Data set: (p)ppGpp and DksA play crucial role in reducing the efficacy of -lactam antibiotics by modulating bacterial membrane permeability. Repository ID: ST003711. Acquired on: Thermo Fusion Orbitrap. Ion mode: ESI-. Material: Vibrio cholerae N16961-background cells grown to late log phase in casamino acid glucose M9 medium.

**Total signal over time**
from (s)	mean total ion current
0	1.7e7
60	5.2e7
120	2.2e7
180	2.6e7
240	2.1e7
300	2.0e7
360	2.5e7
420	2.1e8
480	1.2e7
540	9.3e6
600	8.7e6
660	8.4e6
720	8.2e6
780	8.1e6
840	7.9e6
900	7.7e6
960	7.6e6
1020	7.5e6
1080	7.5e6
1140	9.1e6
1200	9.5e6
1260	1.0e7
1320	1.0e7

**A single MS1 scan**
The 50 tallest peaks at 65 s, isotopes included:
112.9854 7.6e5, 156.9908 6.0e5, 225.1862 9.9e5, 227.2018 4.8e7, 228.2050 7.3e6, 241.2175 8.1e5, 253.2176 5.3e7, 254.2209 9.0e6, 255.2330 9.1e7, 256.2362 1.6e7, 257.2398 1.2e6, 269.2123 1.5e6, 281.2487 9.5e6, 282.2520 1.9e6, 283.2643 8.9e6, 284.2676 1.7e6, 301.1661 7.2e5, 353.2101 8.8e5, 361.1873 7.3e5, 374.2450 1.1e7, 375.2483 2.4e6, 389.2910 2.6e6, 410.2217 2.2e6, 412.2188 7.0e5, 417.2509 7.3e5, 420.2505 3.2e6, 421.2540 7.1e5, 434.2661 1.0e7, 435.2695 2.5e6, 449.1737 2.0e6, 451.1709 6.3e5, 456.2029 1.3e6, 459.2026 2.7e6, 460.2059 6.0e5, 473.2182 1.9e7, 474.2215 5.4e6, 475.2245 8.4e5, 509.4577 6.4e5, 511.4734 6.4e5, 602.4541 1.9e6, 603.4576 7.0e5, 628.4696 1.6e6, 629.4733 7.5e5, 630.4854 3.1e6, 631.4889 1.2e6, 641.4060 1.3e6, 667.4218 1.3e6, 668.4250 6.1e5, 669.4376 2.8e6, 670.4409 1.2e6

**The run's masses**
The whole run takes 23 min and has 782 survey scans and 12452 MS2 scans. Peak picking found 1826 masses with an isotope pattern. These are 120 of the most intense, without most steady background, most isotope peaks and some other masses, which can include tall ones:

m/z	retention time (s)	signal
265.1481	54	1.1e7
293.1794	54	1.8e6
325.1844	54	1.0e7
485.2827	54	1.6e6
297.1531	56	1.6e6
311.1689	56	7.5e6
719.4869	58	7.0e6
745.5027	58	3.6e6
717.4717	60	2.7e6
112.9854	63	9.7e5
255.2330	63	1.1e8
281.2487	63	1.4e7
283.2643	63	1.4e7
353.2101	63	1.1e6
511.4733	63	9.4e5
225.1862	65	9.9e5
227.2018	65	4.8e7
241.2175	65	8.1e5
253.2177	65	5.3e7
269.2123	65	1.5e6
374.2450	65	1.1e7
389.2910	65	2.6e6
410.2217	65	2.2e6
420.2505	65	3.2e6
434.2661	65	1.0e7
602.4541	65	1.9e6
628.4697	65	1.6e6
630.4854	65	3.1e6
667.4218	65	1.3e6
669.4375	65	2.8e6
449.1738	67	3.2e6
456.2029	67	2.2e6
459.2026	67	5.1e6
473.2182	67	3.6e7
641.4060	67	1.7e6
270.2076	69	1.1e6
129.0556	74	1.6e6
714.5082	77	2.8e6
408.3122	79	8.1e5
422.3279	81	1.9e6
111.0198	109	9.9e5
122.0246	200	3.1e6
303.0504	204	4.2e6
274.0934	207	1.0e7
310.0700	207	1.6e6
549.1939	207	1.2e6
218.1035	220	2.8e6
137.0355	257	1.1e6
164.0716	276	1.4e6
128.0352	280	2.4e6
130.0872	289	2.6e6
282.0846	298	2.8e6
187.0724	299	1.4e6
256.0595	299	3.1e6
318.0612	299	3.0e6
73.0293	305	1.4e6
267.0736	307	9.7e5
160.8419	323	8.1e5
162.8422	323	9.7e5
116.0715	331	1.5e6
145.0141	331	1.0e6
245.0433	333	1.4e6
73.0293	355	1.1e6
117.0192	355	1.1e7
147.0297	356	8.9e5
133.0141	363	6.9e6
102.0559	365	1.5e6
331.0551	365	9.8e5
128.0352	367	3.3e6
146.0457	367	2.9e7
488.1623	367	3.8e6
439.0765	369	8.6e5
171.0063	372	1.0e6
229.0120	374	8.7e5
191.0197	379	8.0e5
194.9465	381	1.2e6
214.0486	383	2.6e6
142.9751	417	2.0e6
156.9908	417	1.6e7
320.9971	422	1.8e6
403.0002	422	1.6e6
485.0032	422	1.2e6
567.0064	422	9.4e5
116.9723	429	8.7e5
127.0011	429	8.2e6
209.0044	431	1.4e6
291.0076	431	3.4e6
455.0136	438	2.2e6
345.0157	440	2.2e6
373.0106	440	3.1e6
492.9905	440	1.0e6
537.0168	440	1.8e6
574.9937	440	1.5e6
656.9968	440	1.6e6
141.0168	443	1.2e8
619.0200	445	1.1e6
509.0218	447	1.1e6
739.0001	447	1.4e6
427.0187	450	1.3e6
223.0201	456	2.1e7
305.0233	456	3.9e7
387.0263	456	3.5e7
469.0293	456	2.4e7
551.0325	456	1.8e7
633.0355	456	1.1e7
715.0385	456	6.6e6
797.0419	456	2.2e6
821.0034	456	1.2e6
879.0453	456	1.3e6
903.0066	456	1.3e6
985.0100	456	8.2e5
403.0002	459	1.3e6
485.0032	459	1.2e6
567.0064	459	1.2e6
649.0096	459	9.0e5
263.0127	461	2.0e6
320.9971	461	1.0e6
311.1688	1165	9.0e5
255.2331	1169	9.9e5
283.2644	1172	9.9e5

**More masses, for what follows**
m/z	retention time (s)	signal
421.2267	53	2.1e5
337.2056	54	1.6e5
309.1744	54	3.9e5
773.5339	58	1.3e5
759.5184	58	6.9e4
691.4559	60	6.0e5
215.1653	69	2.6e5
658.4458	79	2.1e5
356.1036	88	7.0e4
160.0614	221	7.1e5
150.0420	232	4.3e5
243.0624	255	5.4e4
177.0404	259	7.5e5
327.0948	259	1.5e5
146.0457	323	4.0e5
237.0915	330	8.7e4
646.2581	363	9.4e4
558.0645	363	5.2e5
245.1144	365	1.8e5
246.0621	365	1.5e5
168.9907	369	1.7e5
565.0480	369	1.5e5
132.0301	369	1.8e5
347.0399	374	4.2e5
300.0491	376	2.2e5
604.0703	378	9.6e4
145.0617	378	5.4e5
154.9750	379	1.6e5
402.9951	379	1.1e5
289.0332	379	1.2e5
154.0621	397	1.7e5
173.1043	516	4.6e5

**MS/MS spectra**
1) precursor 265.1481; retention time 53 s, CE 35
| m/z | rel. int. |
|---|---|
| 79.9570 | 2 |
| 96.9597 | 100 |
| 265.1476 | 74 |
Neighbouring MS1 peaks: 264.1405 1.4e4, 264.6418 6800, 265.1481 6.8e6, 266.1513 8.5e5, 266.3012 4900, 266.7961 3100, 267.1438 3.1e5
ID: Dodecyl sulfate, CCCCCCCCCCCCOS(=O)(=O)O or a close isomer (C12H26O4S, [M-H]-).
Annotated peaks: 96.9597 = HO4S-; 265.1476 = C12H25O4S- (precursor)

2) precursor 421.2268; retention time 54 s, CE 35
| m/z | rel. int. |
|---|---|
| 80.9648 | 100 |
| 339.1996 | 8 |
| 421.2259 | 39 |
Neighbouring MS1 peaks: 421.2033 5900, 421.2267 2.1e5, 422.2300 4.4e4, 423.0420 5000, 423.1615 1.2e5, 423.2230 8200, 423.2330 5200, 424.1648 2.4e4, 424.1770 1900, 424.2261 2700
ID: [M-H]- of C20H38O7S; best candidate, uncertain: Docusate, CCCCC(CC)COC(=O)CC(C(=O)OCC(CC)CCCC)S(=O)(=O)O.
Structure candidates for C20H38O7S [M-H]-, most likely first: Docusate, CCCCC(CC)COC(=O)CC(C(=O)OCC(CC)CCCC)S(=O)(=O)O: 0.58; 1,4-dioctoxy-1,4-dioxobutane-2-sulfonic acid, CCCCCCCCOC(=O)CC(C(=O)OCCCCCCCC)S(=O)(=O)O: 0.09; 2,3-bis(2-ethylhexyl)-2-sulfobutanedioic acid, CCCCC(CC)CC(C(=O)O)C(CC(CC)CCCC)(C(=O)O)S(=O)(=O)O: 0.05; 1,4-di(octan-3-yloxy)-1,4-dioxobutane-2-sulfonic acid, CCCCCC(CC)OC(=O)CC(C(=O)OC(CC)CCCCC)S(=O)(=O)O: 0.03; none of these: 0.25
Annotated peaks: 80.9648 = HO3S-; 339.1996 = C19H31O3S-; 421.2259 = C20H37O7S- (precursor)

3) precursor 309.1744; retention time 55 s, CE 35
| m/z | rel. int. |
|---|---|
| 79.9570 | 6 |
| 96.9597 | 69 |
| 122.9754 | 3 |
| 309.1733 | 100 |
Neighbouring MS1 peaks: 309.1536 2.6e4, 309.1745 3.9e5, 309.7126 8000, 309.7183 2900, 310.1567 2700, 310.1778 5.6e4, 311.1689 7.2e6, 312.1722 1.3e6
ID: [M-H]- of C14H30O5S; probably C12-ae1s (tentative), CCCCCCCCCCCCOCCOS(=O)(=O)O or a near isomer.
Annotated peaks: 96.9597 = HO4S-; 122.9754 = C2H3O4S-; 309.1733 = C14H29O5S- (precursor)

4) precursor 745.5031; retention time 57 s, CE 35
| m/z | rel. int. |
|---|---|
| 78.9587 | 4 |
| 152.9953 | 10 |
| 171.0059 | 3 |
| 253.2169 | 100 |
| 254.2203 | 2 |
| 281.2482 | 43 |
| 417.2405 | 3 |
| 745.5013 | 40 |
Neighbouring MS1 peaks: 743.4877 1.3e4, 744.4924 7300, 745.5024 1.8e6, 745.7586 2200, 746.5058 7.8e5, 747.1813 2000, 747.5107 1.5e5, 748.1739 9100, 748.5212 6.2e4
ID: [M-H]- of PG 16:1_18:1, C40H75O10P (rule-based lipid annotation).
Annotated peaks: 78.9587 = O3P-; 152.9953 = C3H6O5P-; 253.2169 = C16H29O2-; 281.2482 = C18H33O2-; 745.5013 = C40H74O10P- (precursor)

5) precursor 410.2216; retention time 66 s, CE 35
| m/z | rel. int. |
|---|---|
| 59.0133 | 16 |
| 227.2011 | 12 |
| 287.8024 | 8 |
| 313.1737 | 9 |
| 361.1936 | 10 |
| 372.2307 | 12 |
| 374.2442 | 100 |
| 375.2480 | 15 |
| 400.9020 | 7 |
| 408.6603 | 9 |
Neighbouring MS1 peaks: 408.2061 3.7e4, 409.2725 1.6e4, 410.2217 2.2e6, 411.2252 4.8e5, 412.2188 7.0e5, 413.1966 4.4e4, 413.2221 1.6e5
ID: [M+Cl]- of C21H33N3O3; best candidate, uncertain: CC(C)(C)C(=O)Nc1cc(NC(=O)C(C)(C)C)cc(NC(=O)C(C)(C)C)c1. This ion alone may not settle the call.
Annotated peaks: 59.0133 = C2H3O2-; 227.2011 = C14H27O2-; 374.2442 = C21H32N3O3- (HCl lost)

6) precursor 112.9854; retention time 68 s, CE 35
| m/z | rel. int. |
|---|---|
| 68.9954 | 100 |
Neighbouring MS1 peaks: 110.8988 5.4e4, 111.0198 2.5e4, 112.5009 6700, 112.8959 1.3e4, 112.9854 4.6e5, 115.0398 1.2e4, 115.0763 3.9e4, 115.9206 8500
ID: Likely Trifluoroacetic acid, O=C(O)C(F)(F)F (C2HF3O2, [M-H]-). A better scan would help confirm this.
Structure candidates for C2HF3O2 [M-H]-, most likely first: Trifluoroacetic acid, O=C(O)C(F)(F)F: 0.78; none of these: 0.22
Annotated peaks: 68.9954 = CF3- (CO2 lost)

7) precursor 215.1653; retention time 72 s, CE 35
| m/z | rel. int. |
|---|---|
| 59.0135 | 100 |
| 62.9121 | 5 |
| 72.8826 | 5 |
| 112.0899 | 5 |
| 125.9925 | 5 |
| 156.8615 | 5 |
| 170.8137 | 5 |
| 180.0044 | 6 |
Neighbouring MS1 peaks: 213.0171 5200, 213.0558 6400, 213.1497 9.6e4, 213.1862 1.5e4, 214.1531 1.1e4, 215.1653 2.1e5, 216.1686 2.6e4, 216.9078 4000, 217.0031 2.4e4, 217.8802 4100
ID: Tentatively 3-hydroxylauric acid, CCCCCCCCCC(O)CC(=O)O or a related isomer (C12H24O3, [M-H]-).
Annotated peaks: 59.0135 = C2H3O2-

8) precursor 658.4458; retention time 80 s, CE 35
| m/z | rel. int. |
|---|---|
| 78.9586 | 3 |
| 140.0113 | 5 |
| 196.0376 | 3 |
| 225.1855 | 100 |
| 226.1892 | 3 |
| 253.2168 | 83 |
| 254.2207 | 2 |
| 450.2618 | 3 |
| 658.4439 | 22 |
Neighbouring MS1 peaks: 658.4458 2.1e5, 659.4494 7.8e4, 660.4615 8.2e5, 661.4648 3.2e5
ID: phosphatidylethanolamine; PE 14:1_16:1; C35H66NO8P; [M-H]-.
Annotated peaks: 140.0113 = C2H7NO4P-; 225.1855 = C14H25O2-; 253.2168 = C16H29O2-; 658.4439 = C35H65NO8P- (precursor)

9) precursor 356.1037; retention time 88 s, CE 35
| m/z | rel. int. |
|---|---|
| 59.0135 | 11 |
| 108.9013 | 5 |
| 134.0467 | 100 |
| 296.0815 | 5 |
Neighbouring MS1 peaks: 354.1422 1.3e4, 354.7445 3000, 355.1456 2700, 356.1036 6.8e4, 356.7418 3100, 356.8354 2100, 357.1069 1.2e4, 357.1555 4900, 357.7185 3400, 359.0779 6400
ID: Likely 5'-methylthioadenosine, CSCC1OC(n2cnc3c(N)ncnc32)C(O)C1O (C11H15N5O3S, [M+CH3COO]-).
Structure candidates for C11H15N5O3S [M+CH3COO]-, most likely first: 5'-methylthioadenosine, CSCC1OC(n2cnc3c(N)ncnc32)C(O)C1O: 0.81; none of these: 0.19
Annotated peaks: 59.0135 = C2H3O2-; 134.0467 = C5H4N5- deprotonated adenine; 296.0815 = C11H14N5O3S- (C2H4O2 lost)

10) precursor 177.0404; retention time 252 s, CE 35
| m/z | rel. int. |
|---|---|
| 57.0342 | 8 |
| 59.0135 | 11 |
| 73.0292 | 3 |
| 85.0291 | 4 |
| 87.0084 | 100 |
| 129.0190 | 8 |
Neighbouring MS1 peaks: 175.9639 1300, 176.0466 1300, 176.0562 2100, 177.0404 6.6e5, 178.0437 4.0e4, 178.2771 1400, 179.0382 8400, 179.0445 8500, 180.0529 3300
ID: 2-keto-3-deoxy-d-gluconic acid, C6H10O6, [M-H]-, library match (level 2). SMILES O=C(O)C(=O)CC(O)C(O)CO.
Annotated peaks: 57.0342 = C3H5O-; 59.0135 = C2H3O2- acetate or sugar cross-ring ion; 73.0292 = C3H5O2-; 85.0291 = C4H5O2- (C2H4O4 lost); 87.0084 = C3H3O3- (C3H6O3 lost); 129.0190 = C5H5O4- (CH4O2 lost)

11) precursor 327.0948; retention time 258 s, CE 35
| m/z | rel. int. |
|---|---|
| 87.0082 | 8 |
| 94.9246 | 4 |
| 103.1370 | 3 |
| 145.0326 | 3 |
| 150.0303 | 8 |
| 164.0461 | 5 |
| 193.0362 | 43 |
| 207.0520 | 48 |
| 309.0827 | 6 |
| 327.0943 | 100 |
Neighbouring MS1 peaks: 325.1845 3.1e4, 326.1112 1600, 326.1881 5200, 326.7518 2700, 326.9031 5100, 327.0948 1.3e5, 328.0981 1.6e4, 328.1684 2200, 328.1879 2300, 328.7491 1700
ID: Likely Cc1nc2c(=O)[nH]c(=O)[nH]c2n(CC(O)C(O)C(O)CO)c1=O (C12H16N4O7, [M-H]-).
Structure candidates for C12H16N4O7 [M-H]-, most likely first: Cc1nc2c(=O)[nH]c(=O)[nH]c2n(CC(O)C(O)C(O)CO)c1=O: 0.71; O=c1nc2n(CC(O)C(O)C(O)CO)cc(CO)nc-2c(=O)[nH]1: 0.04; none of these: 0.25
Annotated peaks: 87.0082 = C3H3O3-; 150.0303 = C6H4N3O2-; 164.0461 = C7H6N3O2-; 193.0362 = C7H5N4O3- from *n1c(=O)c(C)nc2c(=O)[nH]c(=O)[nH]c21; 207.0520 = C8H7N4O3- from *Cn1c(=O)c(C)nc2c(=O)[nH]c(=O)[nH]c21; 309.0827 = C12H13N4O6- (H2O lost); 327.0943 = C12H15N4O7- (precursor)

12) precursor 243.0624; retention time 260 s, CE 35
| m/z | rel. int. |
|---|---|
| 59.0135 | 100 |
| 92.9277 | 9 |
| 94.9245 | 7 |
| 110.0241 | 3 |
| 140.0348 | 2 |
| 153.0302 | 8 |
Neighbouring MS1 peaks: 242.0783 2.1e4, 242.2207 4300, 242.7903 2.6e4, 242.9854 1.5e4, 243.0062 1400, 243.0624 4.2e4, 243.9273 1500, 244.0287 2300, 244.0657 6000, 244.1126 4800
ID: [M-H]- of C9H12N2O6; best candidate, uncertain: Pseudouridine, O=c1[nH]cc(C2OC(CO)C(O)C2O)c(=O)[nH]1. The spectrum may be mixed.
Structure candidates for C9H12N2O6 [M-H]-, most likely first: Pseudouridine, O=c1[nH]cc(C2OC(CO)C(O)C2O)c(=O)[nH]1: 0.60; O=c1cc(C2OC(CO)C(O)C2O)[nH]c(=O)[nH]1: 0.04; none of these: 0.36
Annotated peaks: 59.0135 = C2H3O2-; 153.0302 = C6H5N2O3- (C3H6O3 lost)

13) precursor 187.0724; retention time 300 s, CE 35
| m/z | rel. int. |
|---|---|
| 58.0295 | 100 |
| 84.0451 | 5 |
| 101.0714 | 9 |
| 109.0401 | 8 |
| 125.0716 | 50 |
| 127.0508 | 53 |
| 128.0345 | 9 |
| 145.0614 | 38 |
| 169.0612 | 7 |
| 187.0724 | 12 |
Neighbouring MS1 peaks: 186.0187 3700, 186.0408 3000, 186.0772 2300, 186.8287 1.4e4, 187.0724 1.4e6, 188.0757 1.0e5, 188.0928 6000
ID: Aceglutamide, C7H12N2O4, [M-H]-, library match (level 2). SMILES CC(=O)NC(CCC(N)=O)C(=O)O.
Annotated peaks: 58.0295 = C2H4NO-; 84.0451 = C4H6NO-; 101.0714 = C4H9N2O- (C3H2O3 lost); 109.0401 = C5H5N2O- (C2H6O3 lost); 125.0716 = C6H9N2O- (CH2O3 lost); 127.0508 = C5H7N2O2- (C2H4O2 lost); 128.0345 = C5H6NO3- (C2H5NO lost); 145.0614 = C5H9N2O3- (C2H2O lost); 169.0612 = C7H9N2O3- (H2O lost); 187.0724 = C7H11N2O4- (precursor)

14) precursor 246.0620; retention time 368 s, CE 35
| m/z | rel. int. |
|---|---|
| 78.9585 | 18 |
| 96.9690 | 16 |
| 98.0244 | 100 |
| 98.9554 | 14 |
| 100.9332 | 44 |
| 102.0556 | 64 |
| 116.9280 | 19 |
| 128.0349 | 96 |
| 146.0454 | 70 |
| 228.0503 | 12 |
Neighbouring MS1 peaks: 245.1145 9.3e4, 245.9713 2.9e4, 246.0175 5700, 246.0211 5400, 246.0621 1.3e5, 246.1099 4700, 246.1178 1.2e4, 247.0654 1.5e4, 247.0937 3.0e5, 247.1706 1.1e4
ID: [M-H]- of C9H13NO7; best candidate, uncertain: N(2)-Succinylglutamate, O=C(O)CCC(=O)NC(CCC(=O)O)C(=O)O. Class: Carboxylic acids and derivatives.
Structure candidates for C9H13NO7 [M-H]-, most likely first: N(2)-Succinylglutamate, O=C(O)CCC(=O)NC(CCC(=O)O)C(=O)O: 0.57; none of these: 0.43
Annotated peaks: 98.0244 = C4H4NO2-; 102.0556 = C4H8NO2-; 128.0349 = C5H6NO3-; 146.0454 = C5H8NO4-; 228.0503 = C9H10NO6- (H2O lost)

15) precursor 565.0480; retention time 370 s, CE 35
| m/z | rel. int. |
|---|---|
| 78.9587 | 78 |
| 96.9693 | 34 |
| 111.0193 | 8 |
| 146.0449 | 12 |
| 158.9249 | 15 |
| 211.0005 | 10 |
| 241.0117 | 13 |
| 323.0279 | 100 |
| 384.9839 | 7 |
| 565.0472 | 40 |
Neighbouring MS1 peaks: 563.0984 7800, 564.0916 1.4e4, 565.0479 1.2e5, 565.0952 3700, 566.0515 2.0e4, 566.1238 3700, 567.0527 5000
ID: Level 2: Uridine diphosphate glucose | C15H24N2O17P2 | [M-H]- | O=c1nc(O)ccn1C1OC(COP(=O)(O)OP(=O)(O)OC2OC(CO)C(O)C(O)C2O)C(O)C1O A positional isomer or stereoisomer could give the same spectrum.
Annotated peaks: 78.9587 = O3P-; 96.9693 = H2O4P-; 111.0193 = C4H3N2O2-; 211.0005 = C5H8O7P-; 241.0117 = C6H10O8P-; 323.0279 = C9H12N2O9P-; 384.9839 = C9H11N2O11P2-; 565.0472 = C15H23N2O17P2- (precursor)

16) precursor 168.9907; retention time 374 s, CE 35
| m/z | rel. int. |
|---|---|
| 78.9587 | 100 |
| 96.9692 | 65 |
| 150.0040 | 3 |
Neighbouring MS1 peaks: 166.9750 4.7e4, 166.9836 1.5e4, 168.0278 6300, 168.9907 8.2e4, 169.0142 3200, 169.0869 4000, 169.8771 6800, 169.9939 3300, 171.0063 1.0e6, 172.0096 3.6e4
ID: [M-H]- of C3H7O6P; best candidate, uncertain: Glyceraldehyde 3-phosphate, O=CC(O)COP(=O)(O)O.
Structure candidates for C3H7O6P [M-H]-, most likely first: Glyceraldehyde 3-phosphate, O=CC(O)COP(=O)(O)O: 0.61; none of these: 0.39
Annotated peaks: 78.9587 = O3P- (C3H6O3 lost); 96.9692 = H2O4P- (C3H4O2 lost)

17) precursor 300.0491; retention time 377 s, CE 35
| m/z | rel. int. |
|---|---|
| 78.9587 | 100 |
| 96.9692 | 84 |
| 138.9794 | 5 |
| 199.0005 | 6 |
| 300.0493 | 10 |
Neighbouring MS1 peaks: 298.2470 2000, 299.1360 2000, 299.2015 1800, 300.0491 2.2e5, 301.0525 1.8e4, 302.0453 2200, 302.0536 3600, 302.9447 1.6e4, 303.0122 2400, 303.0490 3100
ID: [M-H]- of C8H16NO9P; best candidate, uncertain: N-Acetyl-D-Glucosamine 6-Phosphate, CC(=O)NC1C(O)OC(COP(=O)(O)O)C(O)C1O. Class: Organooxygen compounds.
Structure candidates for C8H16NO9P [M-H]-, most likely first: N-Acetyl-D-Glucosamine 6-Phosphate, CC(=O)NC1C(O)OC(COP(=O)(O)O)C(O)C1O: 0.61; CC(=O)NC(C=O)C(O)C(O)C(O)COP(=O)(O)O: 0.07; none of these: 0.32
Annotated peaks: 78.9587 = O3P-; 96.9692 = H2O4P-; 138.9794 = C2H4O5P-; 199.0005 = C4H8O7P-; 300.0493 = C8H15NO9P- (precursor)

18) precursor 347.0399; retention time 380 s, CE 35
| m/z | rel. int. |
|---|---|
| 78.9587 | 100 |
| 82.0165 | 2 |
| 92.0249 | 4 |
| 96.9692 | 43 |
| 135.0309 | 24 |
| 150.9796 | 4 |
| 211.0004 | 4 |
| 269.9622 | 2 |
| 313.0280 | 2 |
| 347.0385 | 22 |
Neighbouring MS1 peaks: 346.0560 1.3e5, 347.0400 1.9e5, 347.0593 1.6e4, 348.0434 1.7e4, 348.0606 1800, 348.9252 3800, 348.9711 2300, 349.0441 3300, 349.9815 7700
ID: [M-H]- of Inosine-5'-monophosphate (C10H13N4O8P); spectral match. O=c1[nH]cnc2c1ncn2C1OC(COP(=O)(O)O)C(O)C1O.
Annotated peaks: 78.9587 = O3P- metaphosphate; 92.0249 = C4H2N3-; 96.9692 = H2O4P- dihydrogen phosphate; 135.0309 = C5H3N4O- from *n1cnc2c(=O)[nH]cnc21; 150.9796 = C3H4O5P-; 211.0004 = C5H8O7P- from *C1OC(COP(=O)(O)O)C(O)C1O; 347.0385 = C10H12N4O8P- (precursor)

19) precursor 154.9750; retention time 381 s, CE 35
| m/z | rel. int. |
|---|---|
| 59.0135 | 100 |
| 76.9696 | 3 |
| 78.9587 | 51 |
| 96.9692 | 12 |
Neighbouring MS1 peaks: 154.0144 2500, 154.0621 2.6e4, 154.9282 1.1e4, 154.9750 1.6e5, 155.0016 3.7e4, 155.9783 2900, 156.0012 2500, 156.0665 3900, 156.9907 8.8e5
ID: [M-H]- of C2H5O6P; best candidate, uncertain: 2-Phosphoglycolic Acid, O=C(O)COP(=O)(O)O.
Structure candidates for C2H5O6P [M-H]-, most likely first: 2-Phosphoglycolic Acid, O=C(O)COP(=O)(O)O: 0.70; none of these: 0.30
Annotated peaks: 59.0135 = C2H3O2- (HO4P lost); 78.9587 = O3P- (C2H4O3 lost); 96.9692 = H2O4P- (C2H2O2 lost)

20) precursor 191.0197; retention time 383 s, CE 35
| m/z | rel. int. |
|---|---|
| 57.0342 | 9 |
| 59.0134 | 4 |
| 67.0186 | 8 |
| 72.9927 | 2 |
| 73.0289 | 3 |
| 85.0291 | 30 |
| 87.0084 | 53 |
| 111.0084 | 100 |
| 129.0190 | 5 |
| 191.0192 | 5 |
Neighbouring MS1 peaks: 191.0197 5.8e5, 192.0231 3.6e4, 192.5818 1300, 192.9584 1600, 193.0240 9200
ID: Putatively Citric acid (C6H8O7, [M-H]-): O=C(O)C(O)(CC(=O)O)CC(=O)O Isomers are not excluded.
Annotated peaks: 57.0342 = C3H5O-; 59.0134 = C2H3O2- acetate or sugar cross-ring ion; 67.0186 = C4H3O-; 85.0291 = C4H5O2-; 87.0084 = C3H3O3-; 111.0084 = C5H3O3- (CH4O4 lost); 129.0190 = C5H5O4- (CH2O3 lost); 191.0192 = C6H7O7- (precursor)

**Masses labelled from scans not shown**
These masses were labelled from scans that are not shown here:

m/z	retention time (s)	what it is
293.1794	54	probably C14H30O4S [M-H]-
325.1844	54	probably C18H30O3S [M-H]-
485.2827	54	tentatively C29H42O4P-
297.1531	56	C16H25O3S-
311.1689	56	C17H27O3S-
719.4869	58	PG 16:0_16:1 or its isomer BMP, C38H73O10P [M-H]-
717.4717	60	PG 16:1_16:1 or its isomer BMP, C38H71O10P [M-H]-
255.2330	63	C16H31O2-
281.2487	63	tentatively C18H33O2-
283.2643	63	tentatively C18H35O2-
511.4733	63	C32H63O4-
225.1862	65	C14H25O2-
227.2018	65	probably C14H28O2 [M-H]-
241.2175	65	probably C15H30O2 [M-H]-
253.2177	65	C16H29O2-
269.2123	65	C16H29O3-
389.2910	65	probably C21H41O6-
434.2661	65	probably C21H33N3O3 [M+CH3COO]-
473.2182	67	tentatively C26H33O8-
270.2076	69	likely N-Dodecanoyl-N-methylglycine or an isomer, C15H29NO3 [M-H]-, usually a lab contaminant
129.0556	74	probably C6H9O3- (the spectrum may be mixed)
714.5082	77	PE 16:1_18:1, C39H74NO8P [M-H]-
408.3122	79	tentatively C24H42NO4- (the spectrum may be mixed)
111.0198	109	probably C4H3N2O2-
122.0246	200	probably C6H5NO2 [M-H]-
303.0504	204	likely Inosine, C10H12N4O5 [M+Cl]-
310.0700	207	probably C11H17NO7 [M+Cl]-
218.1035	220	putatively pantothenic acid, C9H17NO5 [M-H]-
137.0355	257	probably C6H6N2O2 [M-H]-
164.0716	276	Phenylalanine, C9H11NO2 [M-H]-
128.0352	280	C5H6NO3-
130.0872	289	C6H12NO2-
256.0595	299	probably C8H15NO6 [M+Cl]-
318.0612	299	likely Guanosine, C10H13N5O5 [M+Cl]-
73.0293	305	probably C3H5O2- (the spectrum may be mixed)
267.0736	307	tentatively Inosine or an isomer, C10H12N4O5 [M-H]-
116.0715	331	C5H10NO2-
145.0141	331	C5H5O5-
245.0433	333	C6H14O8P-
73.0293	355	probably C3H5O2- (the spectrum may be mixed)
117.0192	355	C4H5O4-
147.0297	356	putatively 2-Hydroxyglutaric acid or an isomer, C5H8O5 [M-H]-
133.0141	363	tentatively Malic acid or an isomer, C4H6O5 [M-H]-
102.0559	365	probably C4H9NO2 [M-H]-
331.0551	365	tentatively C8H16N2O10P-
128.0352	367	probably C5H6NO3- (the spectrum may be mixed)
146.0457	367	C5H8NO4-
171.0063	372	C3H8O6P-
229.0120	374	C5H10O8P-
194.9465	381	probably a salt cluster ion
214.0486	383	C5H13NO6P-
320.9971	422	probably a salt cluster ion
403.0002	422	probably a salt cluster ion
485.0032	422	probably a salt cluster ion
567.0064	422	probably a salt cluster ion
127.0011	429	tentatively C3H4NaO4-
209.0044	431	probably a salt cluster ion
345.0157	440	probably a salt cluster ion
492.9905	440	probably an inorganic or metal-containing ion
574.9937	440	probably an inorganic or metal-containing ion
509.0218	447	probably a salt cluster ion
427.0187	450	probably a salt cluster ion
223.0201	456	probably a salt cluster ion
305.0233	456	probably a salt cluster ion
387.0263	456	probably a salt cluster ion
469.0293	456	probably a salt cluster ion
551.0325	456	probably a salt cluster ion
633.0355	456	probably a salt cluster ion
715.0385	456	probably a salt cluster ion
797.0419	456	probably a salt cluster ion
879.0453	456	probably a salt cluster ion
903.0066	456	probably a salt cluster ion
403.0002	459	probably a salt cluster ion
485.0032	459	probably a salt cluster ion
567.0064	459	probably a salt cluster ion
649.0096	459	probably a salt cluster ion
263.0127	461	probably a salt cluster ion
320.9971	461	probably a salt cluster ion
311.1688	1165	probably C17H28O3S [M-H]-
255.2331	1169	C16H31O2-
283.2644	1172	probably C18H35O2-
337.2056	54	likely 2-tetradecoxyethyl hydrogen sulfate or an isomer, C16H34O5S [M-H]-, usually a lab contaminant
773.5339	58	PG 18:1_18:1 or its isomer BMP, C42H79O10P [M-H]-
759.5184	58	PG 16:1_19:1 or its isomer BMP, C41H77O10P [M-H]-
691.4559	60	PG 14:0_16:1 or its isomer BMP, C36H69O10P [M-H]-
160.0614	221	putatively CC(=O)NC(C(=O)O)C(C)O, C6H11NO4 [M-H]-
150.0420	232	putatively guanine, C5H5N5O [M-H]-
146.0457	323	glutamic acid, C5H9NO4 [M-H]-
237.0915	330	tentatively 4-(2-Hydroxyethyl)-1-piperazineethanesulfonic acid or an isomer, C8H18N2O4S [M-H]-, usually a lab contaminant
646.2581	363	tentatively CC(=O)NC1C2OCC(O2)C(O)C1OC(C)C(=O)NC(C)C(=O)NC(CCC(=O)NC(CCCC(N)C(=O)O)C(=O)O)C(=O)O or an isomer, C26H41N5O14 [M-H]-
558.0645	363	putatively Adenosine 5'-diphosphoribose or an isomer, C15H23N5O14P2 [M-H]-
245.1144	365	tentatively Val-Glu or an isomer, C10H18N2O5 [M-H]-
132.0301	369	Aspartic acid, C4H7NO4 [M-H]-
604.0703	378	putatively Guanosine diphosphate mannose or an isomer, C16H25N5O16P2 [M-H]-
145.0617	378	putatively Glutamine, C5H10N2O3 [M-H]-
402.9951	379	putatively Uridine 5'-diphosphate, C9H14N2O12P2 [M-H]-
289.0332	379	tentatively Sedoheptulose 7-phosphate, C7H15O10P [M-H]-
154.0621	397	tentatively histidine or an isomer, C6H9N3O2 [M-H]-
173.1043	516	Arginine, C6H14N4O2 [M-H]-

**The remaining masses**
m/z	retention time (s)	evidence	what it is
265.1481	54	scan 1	Dodecyl sulfate or an isomer, C12H26O4S [M-H]-, usually a lab contaminant
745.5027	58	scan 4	PG 16:1_18:1 or its isomer BMP, C40H75O10P [M-H]-
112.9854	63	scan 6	likely Trifluoroacetic acid, C2HF3O2 [M-H]-, usually a lab contaminant
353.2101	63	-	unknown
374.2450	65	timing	probably [M-H]- of the molecule that gives 410.2217 (C21H33N3O3), usually a lab contaminant
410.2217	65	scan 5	tentatively CC(C)(C)C(=O)Nc1cc(NC(=O)C(C)(C)C)cc(NC(=O)C(C)(C)C)c1, C21H33N3O3 [M+Cl]-, usually a lab contaminant
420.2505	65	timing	probably [M+HCOO]- of the molecule that gives 410.2217 (C21H33N3O3), usually a lab contaminant
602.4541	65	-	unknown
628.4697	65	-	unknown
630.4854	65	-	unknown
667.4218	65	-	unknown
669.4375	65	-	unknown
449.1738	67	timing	probably [M+Cl]- of the molecule that gives 473.2182 (tentatively C24H30O6)
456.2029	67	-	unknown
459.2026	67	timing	probably [M+HCOO]- of the molecule that gives 473.2182 (tentatively C24H30O6)
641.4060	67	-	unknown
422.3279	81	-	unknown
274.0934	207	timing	probably [M-H]- of the molecule that gives 310.0700 (C11H17NO7)
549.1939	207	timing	probably [2M-H]- of the molecule that gives 310.0700 (C11H17NO7)
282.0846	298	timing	probably [M-H]- of the molecule that gives 318.0612 (likely Guanosine)
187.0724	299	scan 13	putatively Aceglutamide, C7H12N2O4 [M-H]-
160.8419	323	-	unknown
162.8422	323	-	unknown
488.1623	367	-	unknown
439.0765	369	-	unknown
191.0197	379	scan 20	putatively Citric acid, C6H8O7 [M-H]-
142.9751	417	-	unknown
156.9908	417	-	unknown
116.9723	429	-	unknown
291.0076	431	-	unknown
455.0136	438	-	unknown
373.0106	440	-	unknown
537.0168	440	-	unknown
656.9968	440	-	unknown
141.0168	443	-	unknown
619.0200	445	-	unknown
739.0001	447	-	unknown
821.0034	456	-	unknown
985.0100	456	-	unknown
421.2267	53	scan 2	tentatively Docusate, C20H38O7S [M-H]-, usually a lab contaminant
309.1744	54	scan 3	likely C12-ae1s (tentative) or an isomer, C14H30O5S [M-H]-, usually a lab contaminant
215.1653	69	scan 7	tentatively 3-hydroxylauric acid or an isomer, C12H24O3 [M-H]-
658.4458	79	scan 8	PE 14:1_16:1, C35H66NO8P [M-H]-
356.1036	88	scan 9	likely 5'-methylthioadenosine, C11H15N5O3S [M+CH3COO]-
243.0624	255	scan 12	tentatively Pseudouridine, C9H12N2O6 [M-H]- (the spectrum may be mixed)
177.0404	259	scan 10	putatively 2-keto-3-deoxy-d-gluconic acid, C6H10O6 [M-H]-
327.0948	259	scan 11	likely Cc1nc2c(=O)[nH]c(=O)[nH]c2n(CC(O)C(O)C(O)CO)c1=O, C12H16N4O7 [M-H]-
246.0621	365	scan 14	tentatively N(2)-Succinylglutamate, C9H13NO7 [M-H]-
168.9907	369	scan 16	tentatively Glyceraldehyde 3-phosphate, C3H7O6P [M-H]-
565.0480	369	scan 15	putatively Uridine diphosphate glucose or an isomer, C15H24N2O17P2 [M-H]-
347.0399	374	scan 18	putatively Inosine-5'-monophosphate, C10H13N4O8P [M-H]-
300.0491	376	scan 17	tentatively N-Acetyl-D-Glucosamine 6-Phosphate, C8H16NO9P [M-H]-
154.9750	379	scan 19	tentatively 2-Phosphoglycolic Acid, C2H5O6P [M-H]-

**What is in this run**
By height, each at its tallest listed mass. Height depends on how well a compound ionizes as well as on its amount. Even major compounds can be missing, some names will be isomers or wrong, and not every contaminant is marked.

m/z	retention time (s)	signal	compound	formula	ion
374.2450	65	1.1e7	tentatively CC(C)(C)C(=O)Nc1cc(NC(=O)C(C)(C)C)cc(NC(=O)C(C)(C)C)c1, usually a lab contaminant	C21H33N3O3	probably [M-H]-
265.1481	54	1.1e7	Dodecyl sulfate or an isomer, usually a lab contaminant	C12H26O4S	[M-H]-
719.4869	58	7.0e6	PG 16:0_16:1 or its isomer BMP	C38H73O10P	[M-H]-
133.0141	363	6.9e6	tentatively Malic acid or an isomer	C4H6O5	[M-H]-
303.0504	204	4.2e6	likely Inosine	C10H12N4O5	[M+Cl]-
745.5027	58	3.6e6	PG 16:1_18:1 or its isomer BMP	C40H75O10P	[M-H]-
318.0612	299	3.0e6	likely Guanosine	C10H13N5O5	[M+Cl]-
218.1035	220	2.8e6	putatively pantothenic acid	C9H17NO5	[M-H]-
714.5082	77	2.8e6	PE 16:1_18:1	C39H74NO8P	[M-H]-
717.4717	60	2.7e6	PG 16:1_16:1 or its isomer BMP	C38H71O10P	[M-H]-
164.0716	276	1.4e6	Phenylalanine	C9H11NO2	[M-H]-
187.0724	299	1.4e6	putatively Aceglutamide	C7H12N2O4	[M-H]-
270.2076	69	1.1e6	likely N-Dodecanoyl-N-methylglycine or an isomer, usually a lab contaminant	C15H29NO3	[M-H]-
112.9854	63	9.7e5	likely Trifluoroacetic acid, usually a lab contaminant	C2HF3O2	[M-H]-
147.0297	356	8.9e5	putatively 2-Hydroxyglutaric acid or an isomer	C5H8O5	[M-H]-
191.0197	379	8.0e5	putatively Citric acid	C6H8O7	[M-H]-
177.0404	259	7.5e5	putatively 2-keto-3-deoxy-d-gluconic acid	C6H10O6	[M-H]-
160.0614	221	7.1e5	putatively CC(=O)NC(C(=O)O)C(C)O	C6H11NO4	[M-H]-
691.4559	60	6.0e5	PG 14:0_16:1 or its isomer BMP	C36H69O10P	[M-H]-
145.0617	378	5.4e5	putatively Glutamine	C5H10N2O3	[M-H]-
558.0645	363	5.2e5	putatively Adenosine 5'-diphosphoribose or an isomer	C15H23N5O14P2	[M-H]-
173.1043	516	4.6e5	Arginine	C6H14N4O2	[M-H]-
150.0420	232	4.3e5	putatively guanine	C5H5N5O	[M-H]-
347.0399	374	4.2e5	putatively Inosine-5'-monophosphate	C10H13N4O8P	[M-H]-
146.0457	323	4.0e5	glutamic acid	C5H9NO4	[M-H]-
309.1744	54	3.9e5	likely C12-ae1s (tentative) or an isomer, usually a lab contaminant	C14H30O5S	[M-H]-
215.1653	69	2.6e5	tentatively 3-hydroxylauric acid or an isomer	C12H24O3	[M-H]-
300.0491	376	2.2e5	tentatively N-Acetyl-D-Glucosamine 6-Phosphate	C8H16NO9P	[M-H]-
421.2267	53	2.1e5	tentatively Docusate, usually a lab contaminant	C20H38O7S	[M-H]-
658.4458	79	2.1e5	PE 14:1_16:1	C35H66NO8P	[M-H]-
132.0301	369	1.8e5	Aspartic acid	C4H7NO4	[M-H]-
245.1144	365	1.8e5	tentatively Val-Glu or an isomer	C10H18N2O5	[M-H]-
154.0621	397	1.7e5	tentatively histidine or an isomer	C6H9N3O2	[M-H]-
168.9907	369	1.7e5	tentatively Glyceraldehyde 3-phosphate	C3H7O6P	[M-H]-
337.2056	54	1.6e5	likely 2-tetradecoxyethyl hydrogen sulfate or an isomer, usually a lab contaminant	C16H34O5S	[M-H]-
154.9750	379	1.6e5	tentatively 2-Phosphoglycolic Acid	C2H5O6P	[M-H]-
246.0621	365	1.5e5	tentatively N(2)-Succinylglutamate	C9H13NO7	[M-H]-
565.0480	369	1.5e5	putatively Uridine diphosphate glucose or an isomer	C15H24N2O17P2	[M-H]-
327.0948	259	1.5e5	likely Cc1nc2c(=O)[nH]c(=O)[nH]c2n(CC(O)C(O)C(O)CO)c1=O	C12H16N4O7	[M-H]-
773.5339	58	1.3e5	PG 18:1_18:1 or its isomer BMP	C42H79O10P	[M-H]-
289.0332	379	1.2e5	tentatively Sedoheptulose 7-phosphate	C7H15O10P	[M-H]-
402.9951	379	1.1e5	putatively Uridine 5'-diphosphate	C9H14N2O12P2	[M-H]-
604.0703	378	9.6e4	putatively Guanosine diphosphate mannose or an isomer	C16H25N5O16P2	[M-H]-
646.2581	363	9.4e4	tentatively CC(=O)NC1C2OCC(O2)C(O)C1OC(C)C(=O)NC(C)C(=O)NC(CCC(=O)NC(CCCC(N)C(=O)O)C(=O)O)C(=O)O or an isomer	C26H41N5O14	[M-H]-
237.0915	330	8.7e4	tentatively 4-(2-Hydroxyethyl)-1-piperazineethanesulfonic acid or an isomer, usually a lab contaminant	C8H18N2O4S	[M-H]-
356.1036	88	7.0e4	likely 5'-methylthioadenosine	C11H15N5O3S	[M+CH3COO]-
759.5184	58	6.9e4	PG 16:1_19:1 or its isomer BMP	C41H77O10P	[M-H]-
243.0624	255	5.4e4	tentatively Pseudouridine (the spectrum may be mixed)	C9H12N2O6	[M-H]-